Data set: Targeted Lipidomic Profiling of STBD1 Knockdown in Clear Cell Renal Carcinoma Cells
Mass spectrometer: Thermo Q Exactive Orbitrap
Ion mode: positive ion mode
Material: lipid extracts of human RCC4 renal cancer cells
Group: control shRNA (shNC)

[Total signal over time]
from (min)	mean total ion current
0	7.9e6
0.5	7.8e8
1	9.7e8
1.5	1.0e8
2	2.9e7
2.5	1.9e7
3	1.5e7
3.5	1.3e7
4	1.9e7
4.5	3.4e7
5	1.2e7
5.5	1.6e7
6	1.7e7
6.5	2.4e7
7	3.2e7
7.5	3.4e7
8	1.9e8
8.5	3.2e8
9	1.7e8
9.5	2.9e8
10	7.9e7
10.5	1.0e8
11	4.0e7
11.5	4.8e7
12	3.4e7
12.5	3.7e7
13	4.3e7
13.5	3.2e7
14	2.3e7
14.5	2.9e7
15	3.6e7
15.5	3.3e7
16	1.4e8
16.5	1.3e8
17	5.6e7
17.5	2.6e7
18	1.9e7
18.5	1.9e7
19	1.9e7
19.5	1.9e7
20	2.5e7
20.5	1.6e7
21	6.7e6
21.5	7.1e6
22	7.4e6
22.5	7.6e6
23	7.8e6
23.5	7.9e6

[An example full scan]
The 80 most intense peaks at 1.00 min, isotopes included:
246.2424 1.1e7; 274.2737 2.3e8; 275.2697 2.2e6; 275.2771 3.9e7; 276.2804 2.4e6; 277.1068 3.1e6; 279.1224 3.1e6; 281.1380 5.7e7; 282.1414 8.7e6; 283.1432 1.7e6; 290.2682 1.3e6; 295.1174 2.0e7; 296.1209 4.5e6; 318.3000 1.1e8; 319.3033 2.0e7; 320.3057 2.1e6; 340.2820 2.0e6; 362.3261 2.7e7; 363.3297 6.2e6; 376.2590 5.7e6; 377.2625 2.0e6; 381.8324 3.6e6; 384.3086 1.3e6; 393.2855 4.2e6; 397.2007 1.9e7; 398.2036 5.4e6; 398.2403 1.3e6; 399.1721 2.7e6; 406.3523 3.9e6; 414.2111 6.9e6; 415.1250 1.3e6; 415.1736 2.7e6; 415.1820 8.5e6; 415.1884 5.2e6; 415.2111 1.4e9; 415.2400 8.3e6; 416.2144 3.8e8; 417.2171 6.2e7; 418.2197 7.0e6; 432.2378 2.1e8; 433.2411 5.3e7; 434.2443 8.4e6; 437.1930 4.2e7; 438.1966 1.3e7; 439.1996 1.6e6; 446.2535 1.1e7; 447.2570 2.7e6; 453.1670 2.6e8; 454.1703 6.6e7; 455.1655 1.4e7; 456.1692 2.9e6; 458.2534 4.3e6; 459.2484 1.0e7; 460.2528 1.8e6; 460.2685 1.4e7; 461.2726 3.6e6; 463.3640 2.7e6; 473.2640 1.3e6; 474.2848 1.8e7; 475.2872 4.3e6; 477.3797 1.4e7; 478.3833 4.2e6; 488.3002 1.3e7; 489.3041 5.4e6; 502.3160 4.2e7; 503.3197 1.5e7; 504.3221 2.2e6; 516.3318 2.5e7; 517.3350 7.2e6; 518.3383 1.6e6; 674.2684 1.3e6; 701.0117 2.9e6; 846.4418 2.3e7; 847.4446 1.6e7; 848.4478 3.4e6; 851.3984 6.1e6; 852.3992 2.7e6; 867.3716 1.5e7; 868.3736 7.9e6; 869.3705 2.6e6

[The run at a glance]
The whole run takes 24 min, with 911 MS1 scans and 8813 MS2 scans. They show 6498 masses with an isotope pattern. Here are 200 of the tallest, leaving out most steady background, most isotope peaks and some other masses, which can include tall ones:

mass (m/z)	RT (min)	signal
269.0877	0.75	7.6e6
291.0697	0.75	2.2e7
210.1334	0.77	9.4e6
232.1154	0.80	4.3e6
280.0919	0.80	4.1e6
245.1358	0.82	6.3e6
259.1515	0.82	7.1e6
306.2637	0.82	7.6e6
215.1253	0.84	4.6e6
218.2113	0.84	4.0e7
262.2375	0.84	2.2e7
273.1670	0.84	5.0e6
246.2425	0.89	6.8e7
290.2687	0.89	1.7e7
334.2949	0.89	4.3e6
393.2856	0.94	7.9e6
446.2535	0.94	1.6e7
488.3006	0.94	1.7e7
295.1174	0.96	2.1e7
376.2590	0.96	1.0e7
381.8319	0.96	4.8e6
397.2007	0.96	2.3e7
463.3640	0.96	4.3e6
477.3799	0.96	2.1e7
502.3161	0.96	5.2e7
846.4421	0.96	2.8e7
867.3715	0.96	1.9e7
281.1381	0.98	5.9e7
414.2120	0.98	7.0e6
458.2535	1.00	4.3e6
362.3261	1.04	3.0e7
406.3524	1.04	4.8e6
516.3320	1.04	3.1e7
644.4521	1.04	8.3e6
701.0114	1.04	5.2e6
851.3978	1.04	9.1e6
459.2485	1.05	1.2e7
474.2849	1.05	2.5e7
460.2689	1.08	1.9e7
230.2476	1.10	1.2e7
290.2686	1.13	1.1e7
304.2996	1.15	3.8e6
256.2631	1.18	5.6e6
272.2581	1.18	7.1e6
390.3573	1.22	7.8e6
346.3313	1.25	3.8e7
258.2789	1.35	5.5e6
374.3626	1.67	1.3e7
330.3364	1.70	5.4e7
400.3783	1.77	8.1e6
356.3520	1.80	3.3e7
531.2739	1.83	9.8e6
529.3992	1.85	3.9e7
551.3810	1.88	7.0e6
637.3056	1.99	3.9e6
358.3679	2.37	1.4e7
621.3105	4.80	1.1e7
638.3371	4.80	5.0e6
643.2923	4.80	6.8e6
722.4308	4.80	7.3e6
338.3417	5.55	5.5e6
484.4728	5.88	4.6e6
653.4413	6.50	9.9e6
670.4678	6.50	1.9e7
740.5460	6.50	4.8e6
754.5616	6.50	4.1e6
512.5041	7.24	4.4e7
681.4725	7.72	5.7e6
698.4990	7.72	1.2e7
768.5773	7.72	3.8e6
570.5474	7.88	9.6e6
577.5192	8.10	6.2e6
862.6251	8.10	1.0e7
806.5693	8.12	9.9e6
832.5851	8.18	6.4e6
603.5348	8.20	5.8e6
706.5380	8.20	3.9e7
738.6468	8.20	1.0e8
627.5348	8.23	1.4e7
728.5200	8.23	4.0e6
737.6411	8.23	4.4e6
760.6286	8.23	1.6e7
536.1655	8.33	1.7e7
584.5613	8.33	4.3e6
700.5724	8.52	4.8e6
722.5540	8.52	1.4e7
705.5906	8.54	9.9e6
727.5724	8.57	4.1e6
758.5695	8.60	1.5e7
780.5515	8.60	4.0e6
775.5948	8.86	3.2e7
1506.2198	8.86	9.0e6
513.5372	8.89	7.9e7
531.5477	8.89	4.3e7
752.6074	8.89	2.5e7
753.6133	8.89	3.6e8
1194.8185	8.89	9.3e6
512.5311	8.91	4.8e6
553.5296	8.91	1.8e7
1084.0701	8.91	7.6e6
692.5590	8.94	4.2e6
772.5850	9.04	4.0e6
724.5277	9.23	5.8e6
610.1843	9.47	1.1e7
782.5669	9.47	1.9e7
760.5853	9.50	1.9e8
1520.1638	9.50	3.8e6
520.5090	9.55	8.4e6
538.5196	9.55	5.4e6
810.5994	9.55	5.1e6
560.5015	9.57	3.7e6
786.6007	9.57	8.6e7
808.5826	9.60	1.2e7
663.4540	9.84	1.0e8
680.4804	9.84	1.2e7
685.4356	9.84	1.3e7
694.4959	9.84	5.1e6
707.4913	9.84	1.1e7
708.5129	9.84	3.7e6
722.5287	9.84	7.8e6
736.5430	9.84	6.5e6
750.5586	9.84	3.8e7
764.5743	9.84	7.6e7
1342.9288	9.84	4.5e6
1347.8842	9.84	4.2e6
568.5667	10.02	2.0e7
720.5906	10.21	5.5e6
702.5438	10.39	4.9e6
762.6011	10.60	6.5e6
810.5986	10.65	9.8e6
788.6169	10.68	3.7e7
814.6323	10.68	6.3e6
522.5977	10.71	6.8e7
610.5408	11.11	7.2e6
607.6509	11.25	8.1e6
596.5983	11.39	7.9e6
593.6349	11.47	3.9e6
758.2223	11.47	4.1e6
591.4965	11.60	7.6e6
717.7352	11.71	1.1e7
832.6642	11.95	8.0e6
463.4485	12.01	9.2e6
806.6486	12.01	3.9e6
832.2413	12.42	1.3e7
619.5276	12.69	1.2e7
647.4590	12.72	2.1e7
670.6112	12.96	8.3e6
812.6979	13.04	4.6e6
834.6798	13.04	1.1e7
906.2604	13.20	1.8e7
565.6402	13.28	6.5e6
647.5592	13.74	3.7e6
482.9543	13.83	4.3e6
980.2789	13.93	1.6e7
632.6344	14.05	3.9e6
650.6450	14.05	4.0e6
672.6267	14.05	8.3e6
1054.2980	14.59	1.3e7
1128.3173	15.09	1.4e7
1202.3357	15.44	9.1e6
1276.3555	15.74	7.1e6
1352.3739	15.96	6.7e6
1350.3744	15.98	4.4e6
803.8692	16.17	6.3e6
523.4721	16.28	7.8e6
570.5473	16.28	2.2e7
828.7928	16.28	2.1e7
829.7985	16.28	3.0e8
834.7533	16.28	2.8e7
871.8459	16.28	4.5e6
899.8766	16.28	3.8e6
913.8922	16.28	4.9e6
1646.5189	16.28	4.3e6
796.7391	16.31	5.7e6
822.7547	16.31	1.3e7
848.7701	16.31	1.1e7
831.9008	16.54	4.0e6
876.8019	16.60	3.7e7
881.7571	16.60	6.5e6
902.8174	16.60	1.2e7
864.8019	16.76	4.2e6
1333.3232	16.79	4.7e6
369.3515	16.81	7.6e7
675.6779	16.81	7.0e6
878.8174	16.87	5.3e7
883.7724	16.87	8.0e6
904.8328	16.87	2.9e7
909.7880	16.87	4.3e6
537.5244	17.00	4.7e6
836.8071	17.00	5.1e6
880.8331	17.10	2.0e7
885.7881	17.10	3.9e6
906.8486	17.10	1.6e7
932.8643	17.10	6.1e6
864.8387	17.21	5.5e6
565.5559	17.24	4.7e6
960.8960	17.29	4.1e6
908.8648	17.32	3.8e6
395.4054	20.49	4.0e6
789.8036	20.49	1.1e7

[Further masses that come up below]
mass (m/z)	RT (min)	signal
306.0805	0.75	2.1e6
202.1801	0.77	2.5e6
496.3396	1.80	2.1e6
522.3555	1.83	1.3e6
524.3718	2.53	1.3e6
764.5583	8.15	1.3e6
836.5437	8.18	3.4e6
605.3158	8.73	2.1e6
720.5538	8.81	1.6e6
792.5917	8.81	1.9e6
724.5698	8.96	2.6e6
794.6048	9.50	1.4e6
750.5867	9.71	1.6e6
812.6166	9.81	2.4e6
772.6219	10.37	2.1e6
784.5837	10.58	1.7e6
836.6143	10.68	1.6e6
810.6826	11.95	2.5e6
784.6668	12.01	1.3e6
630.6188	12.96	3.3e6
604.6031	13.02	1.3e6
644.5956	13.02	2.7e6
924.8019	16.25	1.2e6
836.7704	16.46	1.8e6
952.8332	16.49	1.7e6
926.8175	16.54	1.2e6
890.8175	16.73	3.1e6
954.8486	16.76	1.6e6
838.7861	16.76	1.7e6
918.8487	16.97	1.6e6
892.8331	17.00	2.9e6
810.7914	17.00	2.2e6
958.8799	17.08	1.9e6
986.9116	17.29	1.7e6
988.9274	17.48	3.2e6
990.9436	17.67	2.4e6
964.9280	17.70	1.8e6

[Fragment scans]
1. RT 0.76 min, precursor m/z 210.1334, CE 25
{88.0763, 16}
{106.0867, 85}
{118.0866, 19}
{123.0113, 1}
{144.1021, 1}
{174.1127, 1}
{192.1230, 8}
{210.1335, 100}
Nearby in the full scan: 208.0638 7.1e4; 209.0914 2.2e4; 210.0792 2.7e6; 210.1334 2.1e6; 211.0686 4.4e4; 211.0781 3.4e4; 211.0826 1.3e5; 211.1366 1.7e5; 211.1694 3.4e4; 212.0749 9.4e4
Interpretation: Tentatively bis-tris, OCCN(CCO)C(CO)(CO)CO (C8H19NO5, [M+H]+). Likely class: Organonitrogen compounds. The spectrum may be mixed.
Assigned peaks:
- 210.1335 precursor
- 118.0866 C5H12NO2+ loss of C3H8O3
- 106.0867 C4H12NO2+
- 88.0763 C4H10NO+
Candidates for C8H19NO5 [M+H]+, with the chance of each:
- bis-tris, OCCN(CCO)C(CO)(CO)CO 66%
- other 34%

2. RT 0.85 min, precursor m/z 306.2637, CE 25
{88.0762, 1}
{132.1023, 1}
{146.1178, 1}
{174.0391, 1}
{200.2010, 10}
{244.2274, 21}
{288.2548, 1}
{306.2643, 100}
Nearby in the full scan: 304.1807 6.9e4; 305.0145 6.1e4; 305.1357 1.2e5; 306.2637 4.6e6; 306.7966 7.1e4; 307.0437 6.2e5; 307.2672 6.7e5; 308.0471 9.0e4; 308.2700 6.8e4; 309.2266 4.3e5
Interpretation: Tentatively 2-[2-[2-(2-hydroxyethoxy)ethyl-octylamino]ethoxy]ethanol, CCCCCCCCN(CCOCCO)CCOCCO (C16H35NO4, [M+H]+).
Assigned peaks:
- 306.2643 precursor
- 288.2548 C16H34NO3+ loss of H2O
- 244.2274 C14H30NO2+ loss of C2H6O2
- 200.2010 C12H26NO+
Candidates for C16H35NO4 [M+H]+, with the chance of each:
- 2-[2-[2-(2-hydroxyethoxy)ethyl-octylamino]ethoxy]ethanol, CCCCCCCCN(CCOCCO)CCOCCO 67%
- other 33%

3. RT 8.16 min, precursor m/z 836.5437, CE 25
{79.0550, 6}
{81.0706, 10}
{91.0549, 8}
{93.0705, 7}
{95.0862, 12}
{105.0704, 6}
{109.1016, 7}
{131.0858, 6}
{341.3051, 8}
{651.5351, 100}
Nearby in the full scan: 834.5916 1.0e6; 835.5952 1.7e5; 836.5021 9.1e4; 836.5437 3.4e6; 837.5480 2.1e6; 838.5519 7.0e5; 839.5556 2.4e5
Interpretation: [M+H]+ of PS 40:6, C46H78NO10P (rule-based lipid annotation).
Assigned peaks:
- 131.0858 C10H11+
- 109.1016 C8H13+
- 105.0704 C8H9+
- 95.0862 C7H11+
- 93.0705 C7H9+
- 91.0549 C7H7+
- 81.0706 C6H9+
- 79.0550 C6H7+

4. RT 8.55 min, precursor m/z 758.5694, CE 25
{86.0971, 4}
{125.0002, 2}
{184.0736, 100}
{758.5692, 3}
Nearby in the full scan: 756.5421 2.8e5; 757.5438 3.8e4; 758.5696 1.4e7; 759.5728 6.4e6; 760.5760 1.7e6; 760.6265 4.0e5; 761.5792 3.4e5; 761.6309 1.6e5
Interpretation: [M+H]+ of PC 34:2, C42H80NO8P.
Assigned peaks:
- 758.5692 precursor
- 184.0736 C5H15NO4P+
- 86.0971 C5H12N+

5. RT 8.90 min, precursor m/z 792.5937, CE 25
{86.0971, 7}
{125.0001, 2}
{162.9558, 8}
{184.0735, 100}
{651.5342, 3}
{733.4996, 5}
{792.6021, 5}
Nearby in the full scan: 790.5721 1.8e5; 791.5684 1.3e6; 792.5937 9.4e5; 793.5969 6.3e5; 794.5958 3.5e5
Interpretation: Level 3: PC O-38:6 | C46H82NO7P | [M+H]+. Sum composition; the individual chains are not resolved.
Assigned peaks:
- 792.6021 precursor
- 184.0735 C5H15NO4P+
- 86.0971 C5H12N+

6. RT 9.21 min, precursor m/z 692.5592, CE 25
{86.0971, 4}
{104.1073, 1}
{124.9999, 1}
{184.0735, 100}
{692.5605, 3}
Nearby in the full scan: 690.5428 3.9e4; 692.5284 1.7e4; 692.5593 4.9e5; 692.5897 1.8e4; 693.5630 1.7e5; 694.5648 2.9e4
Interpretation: [M+H]+ of PC O-30:0, C38H78NO7P.
Assigned peaks:
- 692.5605 precursor
- 184.0735 C5H15NO4P+

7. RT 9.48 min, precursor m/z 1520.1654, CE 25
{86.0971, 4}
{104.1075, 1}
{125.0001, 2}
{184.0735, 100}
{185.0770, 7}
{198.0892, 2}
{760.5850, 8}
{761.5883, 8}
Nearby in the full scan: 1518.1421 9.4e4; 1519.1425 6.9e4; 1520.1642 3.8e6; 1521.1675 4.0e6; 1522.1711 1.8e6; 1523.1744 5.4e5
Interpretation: Probably PC 34:1, C42H82NO8P, as [2M+H]+. This ion alone may not settle the call.
Assigned peaks:
- 184.0735 C5H15NO4P+
- 86.0971 C5H12N+

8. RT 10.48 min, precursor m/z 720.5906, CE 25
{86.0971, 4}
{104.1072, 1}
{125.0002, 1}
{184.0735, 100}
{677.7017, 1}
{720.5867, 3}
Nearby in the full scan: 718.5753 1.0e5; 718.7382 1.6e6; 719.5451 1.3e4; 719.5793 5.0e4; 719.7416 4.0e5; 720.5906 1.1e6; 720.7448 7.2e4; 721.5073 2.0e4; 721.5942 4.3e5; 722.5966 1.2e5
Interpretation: ether phosphatidylcholine; PC O-32:0; C40H82NO7P; [M+H]+.
Assigned peaks:
- 720.5867 precursor
- 184.0735 C5H15NO4P+

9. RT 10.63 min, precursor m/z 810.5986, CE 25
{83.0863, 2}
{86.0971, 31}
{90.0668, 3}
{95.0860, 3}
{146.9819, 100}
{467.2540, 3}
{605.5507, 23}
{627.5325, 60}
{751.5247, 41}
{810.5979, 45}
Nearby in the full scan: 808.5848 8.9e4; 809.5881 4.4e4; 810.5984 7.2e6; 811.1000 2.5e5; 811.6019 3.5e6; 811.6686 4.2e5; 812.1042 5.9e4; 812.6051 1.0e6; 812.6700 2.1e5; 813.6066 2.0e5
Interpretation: [M+Na]+ of PC 36:1, C44H86NO8P. This ion alone may not settle the call.
Assigned peaks:
- 810.5979 precursor
- 605.5507 C37H74NaO4+
- 146.9819 C2H5NaO4P+
- 86.0971 C5H12N+

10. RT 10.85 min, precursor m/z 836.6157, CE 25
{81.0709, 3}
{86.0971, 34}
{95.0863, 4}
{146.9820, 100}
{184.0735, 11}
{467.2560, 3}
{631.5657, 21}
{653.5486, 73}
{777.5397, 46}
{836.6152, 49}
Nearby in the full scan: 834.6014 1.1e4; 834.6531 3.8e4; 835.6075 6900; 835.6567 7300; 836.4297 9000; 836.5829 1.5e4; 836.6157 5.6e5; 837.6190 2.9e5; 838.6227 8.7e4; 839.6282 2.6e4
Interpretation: [M+Na]+ of PC 38:2, C46H88NO8P. This ion alone may not settle the call.
Assigned peaks:
- 836.6152 precursor
- 631.5657 C39H76NaO4+
- 146.9820 C2H5NaO4P+
- 95.0863 C7H11+
- 86.0971 C5H12N+

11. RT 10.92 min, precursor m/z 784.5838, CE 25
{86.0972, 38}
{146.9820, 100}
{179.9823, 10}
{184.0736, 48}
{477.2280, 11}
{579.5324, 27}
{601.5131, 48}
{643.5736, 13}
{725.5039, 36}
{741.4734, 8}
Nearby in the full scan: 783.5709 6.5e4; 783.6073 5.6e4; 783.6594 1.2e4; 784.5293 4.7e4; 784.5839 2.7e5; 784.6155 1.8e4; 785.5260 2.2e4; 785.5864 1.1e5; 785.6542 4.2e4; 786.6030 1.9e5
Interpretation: [M+Na]+ of PC 34:0, C42H84NO8P. This ion alone may not settle the call.
Assigned peaks:
- 146.9820 C2H5NaO4P+
- 86.0972 C5H12N+

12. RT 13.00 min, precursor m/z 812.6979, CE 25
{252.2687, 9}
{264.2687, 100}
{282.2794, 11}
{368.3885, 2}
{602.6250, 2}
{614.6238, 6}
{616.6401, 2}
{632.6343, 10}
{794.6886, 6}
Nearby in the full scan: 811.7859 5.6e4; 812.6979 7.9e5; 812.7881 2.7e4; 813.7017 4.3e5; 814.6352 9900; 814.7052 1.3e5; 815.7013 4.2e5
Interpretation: [M+H]+ of HexCer 18:1;O2/24:0, C48H93NO8 (rule-based lipid annotation).
Assigned peaks:
- 794.6886 C48H92NO7+ loss of H2O

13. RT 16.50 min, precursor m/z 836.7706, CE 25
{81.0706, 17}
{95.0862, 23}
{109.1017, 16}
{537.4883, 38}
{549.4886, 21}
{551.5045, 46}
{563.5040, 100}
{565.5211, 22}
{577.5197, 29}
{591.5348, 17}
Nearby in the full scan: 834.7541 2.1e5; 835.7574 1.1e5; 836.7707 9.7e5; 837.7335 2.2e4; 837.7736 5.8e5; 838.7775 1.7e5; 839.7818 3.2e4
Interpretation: [M+NH4]+ of TG 49:1, C52H98O6 (rule-based lipid annotation).
Assigned peaks:
- 565.5211 C36H69O4+
- 551.5045 C35H67O4+
- 109.1017 C8H13+
- 95.0862 C7H11+
- 81.0706 C6H9+

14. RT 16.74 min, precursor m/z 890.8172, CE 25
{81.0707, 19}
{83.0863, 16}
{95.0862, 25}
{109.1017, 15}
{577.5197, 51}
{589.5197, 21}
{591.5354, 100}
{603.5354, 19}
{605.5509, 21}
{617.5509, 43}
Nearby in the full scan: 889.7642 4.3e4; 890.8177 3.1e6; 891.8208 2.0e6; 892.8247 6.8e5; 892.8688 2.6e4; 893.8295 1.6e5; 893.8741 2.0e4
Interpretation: Level 3: TG 53:2 | C56H104O6 | [M+NH4]+. Only the total of carbons and double bonds is known.
Assigned peaks:
- 109.1017 C8H13+
- 95.0862 C7H11+
- 83.0863 C6H11+
- 81.0707 C6H9+

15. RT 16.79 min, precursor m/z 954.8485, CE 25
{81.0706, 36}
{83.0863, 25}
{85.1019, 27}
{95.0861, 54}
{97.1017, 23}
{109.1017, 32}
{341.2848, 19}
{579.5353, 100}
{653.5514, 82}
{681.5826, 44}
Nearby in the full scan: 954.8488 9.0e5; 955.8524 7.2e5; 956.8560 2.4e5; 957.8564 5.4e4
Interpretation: Level 3: TG 58:5 | C61H108O6 | [M+NH4]+.
Assigned peaks:
- 341.2848 C24H37O+
- 109.1017 C8H13+
- 97.1017 C7H13+
- 95.0861 C7H11+
- 85.1019 C6H13+
- 83.0863 C6H11+
- 81.0706 C6H9+

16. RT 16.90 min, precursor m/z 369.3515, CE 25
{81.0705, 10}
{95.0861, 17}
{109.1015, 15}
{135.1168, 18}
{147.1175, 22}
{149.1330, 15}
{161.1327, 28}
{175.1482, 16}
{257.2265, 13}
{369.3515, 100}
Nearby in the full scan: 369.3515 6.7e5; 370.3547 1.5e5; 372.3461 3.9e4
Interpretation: [M+H-2H2O]+ of C27H48O2; a weak lead is 5-beta-cholestan-3-beta,6-beta-diol, CC(C)CCCC(C)C1CCC2C3CC(O)C4CC(O)CCC4(C)C3CCC12C or something close to it. Likely class: Steroids and steroid derivatives.
Assigned peaks:
- 369.3515 precursor
- 175.1482 C13H19+
- 161.1327 C12H17+
- 149.1330 C11H17+
- 147.1175 C11H15+
- 135.1168 C10H15+
- 109.1015 C8H13+
- 95.0861 C7H11+
- 81.0705 C6H9+

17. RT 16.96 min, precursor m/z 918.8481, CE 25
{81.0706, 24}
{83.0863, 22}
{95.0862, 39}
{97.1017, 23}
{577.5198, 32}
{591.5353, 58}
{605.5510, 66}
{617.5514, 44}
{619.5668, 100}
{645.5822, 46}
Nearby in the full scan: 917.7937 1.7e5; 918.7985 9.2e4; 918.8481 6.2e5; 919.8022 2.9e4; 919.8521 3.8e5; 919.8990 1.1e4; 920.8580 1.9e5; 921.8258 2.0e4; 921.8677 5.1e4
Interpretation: Lipid: TG 55:2 (C58H108O6, [M+NH4]+). Sum composition; the individual chains are not resolved.
Assigned peaks:
- 97.1017 C7H13+
- 95.0862 C7H11+
- 83.0863 C6H11+
- 81.0706 C6H9+

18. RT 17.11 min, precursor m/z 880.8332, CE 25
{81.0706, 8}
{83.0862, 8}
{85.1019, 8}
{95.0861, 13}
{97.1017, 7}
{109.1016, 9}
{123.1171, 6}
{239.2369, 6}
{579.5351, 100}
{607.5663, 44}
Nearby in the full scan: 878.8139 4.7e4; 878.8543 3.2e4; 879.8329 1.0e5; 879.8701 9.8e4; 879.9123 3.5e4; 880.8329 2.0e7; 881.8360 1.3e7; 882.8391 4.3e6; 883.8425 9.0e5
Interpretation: Lipid: TG 52:0 (C55H106O6, [M+NH4]+). Only the total of carbons and double bonds is known.
Assigned peaks:
- 123.1171 C9H15+
- 109.1016 C8H13+
- 97.1017 C7H13+
- 95.0861 C7H11+
- 85.1019 C6H13+
- 83.0862 C6H11+
- 81.0706 C6H9+

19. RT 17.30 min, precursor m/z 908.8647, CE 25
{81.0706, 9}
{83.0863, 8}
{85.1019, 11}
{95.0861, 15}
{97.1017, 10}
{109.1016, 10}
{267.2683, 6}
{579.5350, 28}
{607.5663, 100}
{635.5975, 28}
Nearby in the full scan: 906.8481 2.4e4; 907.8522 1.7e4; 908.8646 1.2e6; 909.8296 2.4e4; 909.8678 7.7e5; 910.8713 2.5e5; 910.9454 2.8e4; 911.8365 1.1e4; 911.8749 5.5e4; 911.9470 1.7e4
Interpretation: Level 3: TG 54:0 | C57H110O6 | [M+NH4]+.
Assigned peaks:
- 109.1016 C8H13+
- 97.1017 C7H13+
- 95.0861 C7H11+
- 85.1019 C6H13+
- 83.0863 C6H11+
- 81.0706 C6H9+

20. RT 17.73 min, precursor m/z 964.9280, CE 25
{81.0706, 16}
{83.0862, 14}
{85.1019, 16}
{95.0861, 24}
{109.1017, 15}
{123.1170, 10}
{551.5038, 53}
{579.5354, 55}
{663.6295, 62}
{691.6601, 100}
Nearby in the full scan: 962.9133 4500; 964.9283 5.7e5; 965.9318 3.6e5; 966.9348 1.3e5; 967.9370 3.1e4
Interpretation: Lipid: TG 58:0 (C61H118O6, [M+NH4]+).
Assigned peaks:
- 123.1170 C9H15+
- 109.1017 C8H13+
- 95.0861 C7H11+
- 85.1019 C6H13+
- 83.0862 C6H11+
- 81.0706 C6H9+

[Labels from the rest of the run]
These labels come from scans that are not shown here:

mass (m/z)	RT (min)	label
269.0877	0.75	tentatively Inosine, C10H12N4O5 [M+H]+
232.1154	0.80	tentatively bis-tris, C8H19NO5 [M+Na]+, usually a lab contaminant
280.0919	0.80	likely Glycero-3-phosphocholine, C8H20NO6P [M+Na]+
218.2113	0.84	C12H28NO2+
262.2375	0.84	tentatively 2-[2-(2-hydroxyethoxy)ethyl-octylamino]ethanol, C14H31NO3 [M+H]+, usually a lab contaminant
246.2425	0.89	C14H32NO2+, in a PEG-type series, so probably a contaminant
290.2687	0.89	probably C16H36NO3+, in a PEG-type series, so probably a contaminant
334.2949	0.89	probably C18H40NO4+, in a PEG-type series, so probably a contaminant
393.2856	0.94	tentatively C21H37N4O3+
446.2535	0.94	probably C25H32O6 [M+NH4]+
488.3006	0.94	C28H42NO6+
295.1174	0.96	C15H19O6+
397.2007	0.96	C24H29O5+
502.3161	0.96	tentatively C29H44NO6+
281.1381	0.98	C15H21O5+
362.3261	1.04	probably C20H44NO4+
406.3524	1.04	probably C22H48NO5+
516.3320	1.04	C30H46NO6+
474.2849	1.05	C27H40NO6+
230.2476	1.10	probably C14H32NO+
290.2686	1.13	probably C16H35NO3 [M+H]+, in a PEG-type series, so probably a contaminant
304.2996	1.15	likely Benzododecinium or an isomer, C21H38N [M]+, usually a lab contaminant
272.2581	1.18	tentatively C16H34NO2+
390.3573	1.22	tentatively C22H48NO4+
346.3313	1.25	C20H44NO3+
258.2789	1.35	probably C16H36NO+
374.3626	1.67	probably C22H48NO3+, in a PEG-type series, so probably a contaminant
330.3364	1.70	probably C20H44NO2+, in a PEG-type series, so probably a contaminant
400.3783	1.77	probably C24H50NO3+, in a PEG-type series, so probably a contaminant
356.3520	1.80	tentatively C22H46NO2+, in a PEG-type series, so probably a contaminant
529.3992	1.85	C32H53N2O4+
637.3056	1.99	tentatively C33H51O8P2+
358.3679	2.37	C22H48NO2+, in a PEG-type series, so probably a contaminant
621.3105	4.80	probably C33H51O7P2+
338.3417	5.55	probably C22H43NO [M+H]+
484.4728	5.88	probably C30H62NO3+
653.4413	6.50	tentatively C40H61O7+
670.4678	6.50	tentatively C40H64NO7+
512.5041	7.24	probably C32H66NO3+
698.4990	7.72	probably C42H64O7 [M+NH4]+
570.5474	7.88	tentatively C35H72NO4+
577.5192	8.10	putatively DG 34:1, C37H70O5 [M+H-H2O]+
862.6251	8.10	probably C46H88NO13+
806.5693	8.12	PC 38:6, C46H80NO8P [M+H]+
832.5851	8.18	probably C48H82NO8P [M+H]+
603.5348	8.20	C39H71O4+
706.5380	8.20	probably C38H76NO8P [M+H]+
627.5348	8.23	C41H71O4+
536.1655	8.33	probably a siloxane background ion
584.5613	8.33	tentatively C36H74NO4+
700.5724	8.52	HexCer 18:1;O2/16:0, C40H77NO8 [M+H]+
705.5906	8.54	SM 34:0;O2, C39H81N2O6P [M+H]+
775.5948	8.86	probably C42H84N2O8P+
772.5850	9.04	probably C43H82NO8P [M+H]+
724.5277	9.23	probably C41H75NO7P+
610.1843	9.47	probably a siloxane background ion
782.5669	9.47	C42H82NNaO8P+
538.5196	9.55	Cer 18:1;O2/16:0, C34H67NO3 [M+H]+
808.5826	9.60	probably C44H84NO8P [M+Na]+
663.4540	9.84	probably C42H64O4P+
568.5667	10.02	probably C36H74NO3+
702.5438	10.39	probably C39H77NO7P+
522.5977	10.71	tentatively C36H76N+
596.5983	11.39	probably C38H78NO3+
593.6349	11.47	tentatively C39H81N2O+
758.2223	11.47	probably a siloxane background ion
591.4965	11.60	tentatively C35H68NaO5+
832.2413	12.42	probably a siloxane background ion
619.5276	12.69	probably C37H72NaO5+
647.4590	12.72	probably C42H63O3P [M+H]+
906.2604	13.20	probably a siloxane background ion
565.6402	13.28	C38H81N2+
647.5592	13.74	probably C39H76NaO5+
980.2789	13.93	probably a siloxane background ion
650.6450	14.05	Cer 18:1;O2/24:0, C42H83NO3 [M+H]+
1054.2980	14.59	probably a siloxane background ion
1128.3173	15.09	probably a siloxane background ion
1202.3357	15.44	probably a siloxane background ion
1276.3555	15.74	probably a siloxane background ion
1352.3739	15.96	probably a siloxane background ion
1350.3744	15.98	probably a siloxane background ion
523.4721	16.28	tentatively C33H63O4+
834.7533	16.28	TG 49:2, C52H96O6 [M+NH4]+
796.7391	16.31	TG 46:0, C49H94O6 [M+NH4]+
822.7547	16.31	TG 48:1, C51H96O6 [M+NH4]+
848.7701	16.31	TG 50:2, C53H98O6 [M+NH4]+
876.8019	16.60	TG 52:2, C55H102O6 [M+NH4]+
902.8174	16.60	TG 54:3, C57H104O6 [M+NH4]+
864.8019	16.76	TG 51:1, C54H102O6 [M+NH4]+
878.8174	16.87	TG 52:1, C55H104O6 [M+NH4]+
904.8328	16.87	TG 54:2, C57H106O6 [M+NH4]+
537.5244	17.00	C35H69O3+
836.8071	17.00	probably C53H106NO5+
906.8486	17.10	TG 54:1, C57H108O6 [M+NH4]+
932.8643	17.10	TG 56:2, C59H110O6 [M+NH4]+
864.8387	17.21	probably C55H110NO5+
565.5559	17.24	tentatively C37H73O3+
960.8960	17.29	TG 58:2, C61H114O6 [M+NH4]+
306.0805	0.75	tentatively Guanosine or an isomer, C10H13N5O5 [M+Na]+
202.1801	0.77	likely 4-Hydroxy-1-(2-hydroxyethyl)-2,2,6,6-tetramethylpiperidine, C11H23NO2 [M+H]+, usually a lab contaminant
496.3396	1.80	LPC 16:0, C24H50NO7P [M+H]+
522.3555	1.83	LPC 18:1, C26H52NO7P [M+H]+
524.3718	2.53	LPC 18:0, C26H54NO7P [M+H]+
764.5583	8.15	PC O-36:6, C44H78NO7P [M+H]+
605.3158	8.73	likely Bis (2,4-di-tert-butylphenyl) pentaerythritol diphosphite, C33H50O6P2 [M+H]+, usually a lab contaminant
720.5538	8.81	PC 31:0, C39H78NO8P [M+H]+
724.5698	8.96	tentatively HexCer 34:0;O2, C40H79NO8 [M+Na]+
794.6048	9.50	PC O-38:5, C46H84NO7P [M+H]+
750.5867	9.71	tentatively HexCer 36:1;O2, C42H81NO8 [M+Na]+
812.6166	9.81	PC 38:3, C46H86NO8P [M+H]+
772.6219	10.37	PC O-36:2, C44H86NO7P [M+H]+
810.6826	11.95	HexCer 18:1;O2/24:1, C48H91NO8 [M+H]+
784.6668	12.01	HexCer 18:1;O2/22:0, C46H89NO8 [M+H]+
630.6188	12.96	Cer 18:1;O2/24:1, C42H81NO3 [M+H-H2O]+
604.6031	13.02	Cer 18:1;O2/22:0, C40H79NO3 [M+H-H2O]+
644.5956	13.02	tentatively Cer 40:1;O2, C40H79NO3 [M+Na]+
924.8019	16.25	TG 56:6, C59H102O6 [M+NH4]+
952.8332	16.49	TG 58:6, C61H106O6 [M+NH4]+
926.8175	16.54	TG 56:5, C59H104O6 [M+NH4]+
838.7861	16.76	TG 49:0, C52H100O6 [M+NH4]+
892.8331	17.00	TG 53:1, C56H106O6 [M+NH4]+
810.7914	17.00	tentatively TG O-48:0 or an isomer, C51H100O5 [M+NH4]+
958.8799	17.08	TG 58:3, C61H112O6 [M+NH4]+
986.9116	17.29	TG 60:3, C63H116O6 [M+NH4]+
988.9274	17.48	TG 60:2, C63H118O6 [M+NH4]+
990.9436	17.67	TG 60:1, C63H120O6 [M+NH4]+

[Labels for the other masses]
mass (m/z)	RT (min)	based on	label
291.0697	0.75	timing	probably [M+Na]+ of the molecule that gives 269.0877 (tentatively Inosine)
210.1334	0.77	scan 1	tentatively bis-tris, C8H19NO5 [M+H]+ (the spectrum may be mixed), usually a lab contaminant
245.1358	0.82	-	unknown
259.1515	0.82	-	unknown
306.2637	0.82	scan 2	tentatively 2-[2-[2-(2-hydroxyethoxy)ethyl-octylamino]ethoxy]ethanol, C16H35NO4 [M+H]+, usually a lab contaminant
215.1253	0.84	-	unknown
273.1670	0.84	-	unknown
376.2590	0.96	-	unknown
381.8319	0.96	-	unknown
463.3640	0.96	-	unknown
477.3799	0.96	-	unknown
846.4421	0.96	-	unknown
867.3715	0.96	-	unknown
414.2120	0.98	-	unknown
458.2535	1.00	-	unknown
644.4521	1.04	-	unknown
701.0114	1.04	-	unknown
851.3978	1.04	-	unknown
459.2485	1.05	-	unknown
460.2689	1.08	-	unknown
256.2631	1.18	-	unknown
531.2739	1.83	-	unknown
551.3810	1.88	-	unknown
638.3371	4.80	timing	probably [M+NH4]+ of the molecule that gives 621.3105 (C33H50O7P2)
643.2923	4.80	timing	probably [M+Na]+ of the molecule that gives 621.3105 (C33H50O7P2)
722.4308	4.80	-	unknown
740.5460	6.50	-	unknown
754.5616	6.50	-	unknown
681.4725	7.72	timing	probably [M+H]+ of the molecule that gives 698.4990 (C42H64O7)
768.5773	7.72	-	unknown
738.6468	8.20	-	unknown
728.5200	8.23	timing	probably [M+Na]+ of the molecule that gives 706.5380 (C38H76NO8P)
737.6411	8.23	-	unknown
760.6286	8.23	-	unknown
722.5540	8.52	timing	probably [M+Na]+ of the molecule that gives 700.5724 (HexCer 18:1;O2/16:0)
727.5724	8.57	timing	probably [M+Na]+ of the molecule that gives 705.5906 (SM 34:0;O2)
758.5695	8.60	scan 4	PC 34:2, C42H80NO8P [M+H]+
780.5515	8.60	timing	probably [M+Na]+ of the molecule that gives 758.5695 (PC 34:2)
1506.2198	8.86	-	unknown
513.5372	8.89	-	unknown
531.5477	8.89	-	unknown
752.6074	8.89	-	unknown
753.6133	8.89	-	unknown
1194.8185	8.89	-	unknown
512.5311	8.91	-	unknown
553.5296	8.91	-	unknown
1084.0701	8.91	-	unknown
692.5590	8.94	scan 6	PC O-30:0, C38H78NO7P [M+H]+
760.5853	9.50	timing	probably [M+H]+ of the molecule that gives 1520.1638 (likely PC 34:1)
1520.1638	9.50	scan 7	likely PC 34:1, C42H82NO8P [2M+H]+
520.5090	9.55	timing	probably [M+H-H2O]+ of the molecule that gives 538.5196 (Cer 18:1;O2/16:0)
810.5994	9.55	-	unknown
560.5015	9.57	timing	probably [M+Na]+ of the molecule that gives 538.5196 (Cer 18:1;O2/16:0)
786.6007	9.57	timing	probably [M+H]+ of the molecule that gives 808.5826 (C44H84NO8P)
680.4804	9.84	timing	probably [M+NH4]+ of the molecule that gives 663.4540 (C42H63O4P)
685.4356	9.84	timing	probably [M+Na]+ of the molecule that gives 663.4540 (C42H63O4P)
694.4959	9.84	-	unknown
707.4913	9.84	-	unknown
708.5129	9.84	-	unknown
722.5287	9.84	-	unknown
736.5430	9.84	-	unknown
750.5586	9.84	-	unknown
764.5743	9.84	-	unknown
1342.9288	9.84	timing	probably [2M+NH4]+ of the molecule that gives 663.4540 (C42H63O4P)
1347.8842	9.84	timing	probably [2M+Na]+ of the molecule that gives 663.4540 (C42H63O4P)
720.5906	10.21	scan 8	PC O-32:0, C40H82NO7P [M+H]+
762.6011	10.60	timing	probably [M+H]+ of the molecule that gives 784.5837 (likely PC 34:0)
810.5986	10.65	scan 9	likely PC 36:1, C44H86NO8P [M+Na]+
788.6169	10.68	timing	probably [M+H]+ of the molecule that gives 810.5986 (likely PC 36:1)
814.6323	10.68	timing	probably [M+H]+ of the molecule that gives 836.6143 (likely PC 38:2)
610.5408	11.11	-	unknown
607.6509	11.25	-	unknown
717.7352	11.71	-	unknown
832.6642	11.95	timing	probably [M+Na]+ of the molecule that gives 810.6826 (HexCer 18:1;O2/24:1)
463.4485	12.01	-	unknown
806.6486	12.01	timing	probably [M+Na]+ of the molecule that gives 784.6668 (HexCer 18:1;O2/22:0)
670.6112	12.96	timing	probably [M+Na]+ of the molecule that gives 630.6188 (Cer 18:1;O2/24:1)
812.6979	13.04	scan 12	HexCer 18:1;O2/24:0, C48H93NO8 [M+H]+
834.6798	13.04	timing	probably [M+Na]+ of the molecule that gives 812.6979 (HexCer 18:1;O2/24:0)
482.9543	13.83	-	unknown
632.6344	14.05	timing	probably [M+H-H2O]+ of the molecule that gives 650.6450 (Cer 18:1;O2/24:0)
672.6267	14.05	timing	probably [M+Na]+ of the molecule that gives 650.6450 (Cer 18:1;O2/24:0)
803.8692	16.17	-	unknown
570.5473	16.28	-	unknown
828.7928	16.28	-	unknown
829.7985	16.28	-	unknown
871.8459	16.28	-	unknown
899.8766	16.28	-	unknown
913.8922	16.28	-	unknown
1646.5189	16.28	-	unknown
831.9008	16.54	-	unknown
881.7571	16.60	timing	probably [M+Na]+ of the molecule that gives 876.8019 (TG 52:2)
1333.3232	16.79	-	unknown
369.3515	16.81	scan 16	tentatively 5-beta-cholestan-3-beta,6-beta-diol or an isomer, C27H48O2 [M+H-2H2O]+
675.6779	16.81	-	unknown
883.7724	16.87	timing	probably [M+Na]+ of the molecule that gives 878.8174 (TG 52:1)
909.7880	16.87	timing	probably [M+Na]+ of the molecule that gives 904.8328 (TG 54:2)
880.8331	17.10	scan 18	TG 52:0, C55H106O6 [M+NH4]+
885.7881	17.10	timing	probably [M+Na]+ of the molecule that gives 880.8331 (TG 52:0)
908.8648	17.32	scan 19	TG 54:0, C57H110O6 [M+NH4]+
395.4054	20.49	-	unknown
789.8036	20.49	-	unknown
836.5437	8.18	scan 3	PS 40:6, C46H78NO10P [M+H]+
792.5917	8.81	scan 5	PC O-38:6, C46H82NO7P [M+H]+
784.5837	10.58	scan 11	likely PC 34:0, C42H84NO8P [M+Na]+
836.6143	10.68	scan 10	likely PC 38:2, C46H88NO8P [M+Na]+
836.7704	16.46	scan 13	TG 49:1, C52H98O6 [M+NH4]+
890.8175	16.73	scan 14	TG 53:2, C56H104O6 [M+NH4]+
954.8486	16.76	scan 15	TG 58:5, C61H108O6 [M+NH4]+
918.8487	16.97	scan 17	TG 55:2, C58H108O6 [M+NH4]+
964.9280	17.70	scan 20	TG 58:0, C61H118O6 [M+NH4]+

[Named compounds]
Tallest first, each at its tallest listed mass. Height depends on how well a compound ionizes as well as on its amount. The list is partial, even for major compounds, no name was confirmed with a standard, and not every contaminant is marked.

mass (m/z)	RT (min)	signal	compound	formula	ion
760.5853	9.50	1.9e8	likely PC 34:1	C42H82NO8P	probably [M+H]+
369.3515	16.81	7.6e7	tentatively 5-beta-cholestan-3-beta,6-beta-diol or an isomer	C27H48O2	[M+H-2H2O]+
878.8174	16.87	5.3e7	TG 52:1	C55H104O6	[M+NH4]+
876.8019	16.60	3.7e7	TG 52:2	C55H102O6	[M+NH4]+
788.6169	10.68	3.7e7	likely PC 36:1	C44H86NO8P	probably [M+H]+
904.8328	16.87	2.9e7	TG 54:2	C57H106O6	[M+NH4]+
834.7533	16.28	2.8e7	TG 49:2	C52H96O6	[M+NH4]+
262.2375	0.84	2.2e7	tentatively 2-[2-(2-hydroxyethoxy)ethyl-octylamino]ethanol, usually a lab contaminant	C14H31NO3	[M+H]+
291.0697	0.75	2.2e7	tentatively Inosine	C10H12N4O5	probably [M+Na]+
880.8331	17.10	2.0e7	TG 52:0	C55H106O6	[M+NH4]+
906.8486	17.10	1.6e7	TG 54:1	C57H108O6	[M+NH4]+
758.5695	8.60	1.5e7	PC 34:2	C42H80NO8P	[M+H]+
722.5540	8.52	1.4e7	HexCer 18:1;O2/16:0	C40H77NO8	probably [M+Na]+
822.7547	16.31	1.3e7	TG 48:1	C51H96O6	[M+NH4]+
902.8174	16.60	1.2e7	TG 54:3	C57H104O6	[M+NH4]+
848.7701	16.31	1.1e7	TG 50:2	C53H98O6	[M+NH4]+
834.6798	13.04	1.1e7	HexCer 18:1;O2/24:0	C48H93NO8	probably [M+Na]+
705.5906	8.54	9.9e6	SM 34:0;O2	C39H81N2O6P	[M+H]+
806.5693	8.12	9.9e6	PC 38:6	C46H80NO8P	[M+H]+
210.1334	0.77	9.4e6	tentatively bis-tris (the spectrum may be mixed), usually a lab contaminant	C8H19NO5	[M+H]+
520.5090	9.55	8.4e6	Cer 18:1;O2/16:0	C34H67NO3	probably [M+H-H2O]+
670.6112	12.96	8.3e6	Cer 18:1;O2/24:1	C42H81NO3	probably [M+Na]+
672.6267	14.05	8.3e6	Cer 18:1;O2/24:0	C42H83NO3	probably [M+Na]+
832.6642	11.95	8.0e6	HexCer 18:1;O2/24:1	C48H91NO8	probably [M+Na]+
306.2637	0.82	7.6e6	tentatively 2-[2-[2-(2-hydroxyethoxy)ethyl-octylamino]ethoxy]ethanol, usually a lab contaminant	C16H35NO4	[M+H]+
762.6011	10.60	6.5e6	likely PC 34:0	C42H84NO8P	probably [M+H]+
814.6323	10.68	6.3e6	likely PC 38:2	C46H88NO8P	probably [M+H]+
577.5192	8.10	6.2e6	putatively DG 34:1	C37H70O5	[M+H-H2O]+
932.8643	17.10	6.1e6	TG 56:2	C59H110O6	[M+NH4]+
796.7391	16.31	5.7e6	TG 46:0	C49H94O6	[M+NH4]+
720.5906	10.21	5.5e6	PC O-32:0	C40H82NO7P	[M+H]+
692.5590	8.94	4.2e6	PC O-30:0	C38H78NO7P	[M+H]+
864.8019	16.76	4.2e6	TG 51:1	C54H102O6	[M+NH4]+
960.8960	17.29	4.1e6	TG 58:2	C61H114O6	[M+NH4]+
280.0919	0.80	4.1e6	likely Glycero-3-phosphocholine	C8H20NO6P	[M+Na]+
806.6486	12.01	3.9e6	HexCer 18:1;O2/22:0	C46H89NO8	probably [M+Na]+
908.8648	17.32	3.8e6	TG 54:0	C57H110O6	[M+NH4]+
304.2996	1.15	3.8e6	likely Benzododecinium or an isomer, usually a lab contaminant	C21H38N	[M]+
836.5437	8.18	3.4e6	PS 40:6	C46H78NO10P	[M+H]+
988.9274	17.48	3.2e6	TG 60:2	C63H118O6	[M+NH4]+
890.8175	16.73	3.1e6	TG 53:2	C56H104O6	[M+NH4]+
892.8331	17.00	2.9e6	TG 53:1	C56H106O6	[M+NH4]+
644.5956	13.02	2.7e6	tentatively Cer 40:1;O2	C40H79NO3	[M+Na]+
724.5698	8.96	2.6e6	tentatively HexCer 34:0;O2	C40H79NO8	[M+Na]+
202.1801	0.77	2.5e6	likely 4-Hydroxy-1-(2-hydroxyethyl)-2,2,6,6-tetramethylpiperidine, usually a lab contaminant	C11H23NO2	[M+H]+
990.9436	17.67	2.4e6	TG 60:1	C63H120O6	[M+NH4]+
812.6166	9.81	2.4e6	PC 38:3	C46H86NO8P	[M+H]+
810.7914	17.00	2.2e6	tentatively TG O-48:0 or an isomer	C51H100O5	[M+NH4]+
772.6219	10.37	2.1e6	PC O-36:2	C44H86NO7P	[M+H]+
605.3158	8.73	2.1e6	likely Bis (2,4-di-tert-butylphenyl) pentaerythritol diphosphite, usually a lab contaminant	C33H50O6P2	[M+H]+
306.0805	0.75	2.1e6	tentatively Guanosine or an isomer	C10H13N5O5	[M+Na]+
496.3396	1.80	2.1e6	LPC 16:0	C24H50NO7P	[M+H]+
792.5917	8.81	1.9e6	PC O-38:6	C46H82NO7P	[M+H]+
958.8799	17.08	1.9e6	TG 58:3	C61H112O6	[M+NH4]+
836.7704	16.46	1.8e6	TG 49:1	C52H98O6	[M+NH4]+
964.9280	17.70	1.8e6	TG 58:0	C61H118O6	[M+NH4]+
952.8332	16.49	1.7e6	TG 58:6	C61H106O6	[M+NH4]+
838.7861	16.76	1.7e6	TG 49:0	C52H100O6	[M+NH4]+
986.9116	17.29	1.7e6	TG 60:3	C63H116O6	[M+NH4]+
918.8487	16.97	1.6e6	TG 55:2	C58H108O6	[M+NH4]+
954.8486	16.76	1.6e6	TG 58:5	C61H108O6	[M+NH4]+
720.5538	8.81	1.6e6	PC 31:0	C39H78NO8P	[M+H]+
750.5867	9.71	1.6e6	tentatively HexCer 36:1;O2	C42H81NO8	[M+Na]+
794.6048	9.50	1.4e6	PC O-38:5	C46H84NO7P	[M+H]+
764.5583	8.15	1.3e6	PC O-36:6	C44H78NO7P	[M+H]+
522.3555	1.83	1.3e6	LPC 18:1	C26H52NO7P	[M+H]+
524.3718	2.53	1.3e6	LPC 18:0	C26H54NO7P	[M+H]+
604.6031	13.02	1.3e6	Cer 18:1;O2/22:0	C40H79NO3	[M+H-H2O]+
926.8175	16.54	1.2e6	TG 56:5	C59H104O6	[M+NH4]+
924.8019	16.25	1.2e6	TG 56:6	C59H102O6	[M+NH4]+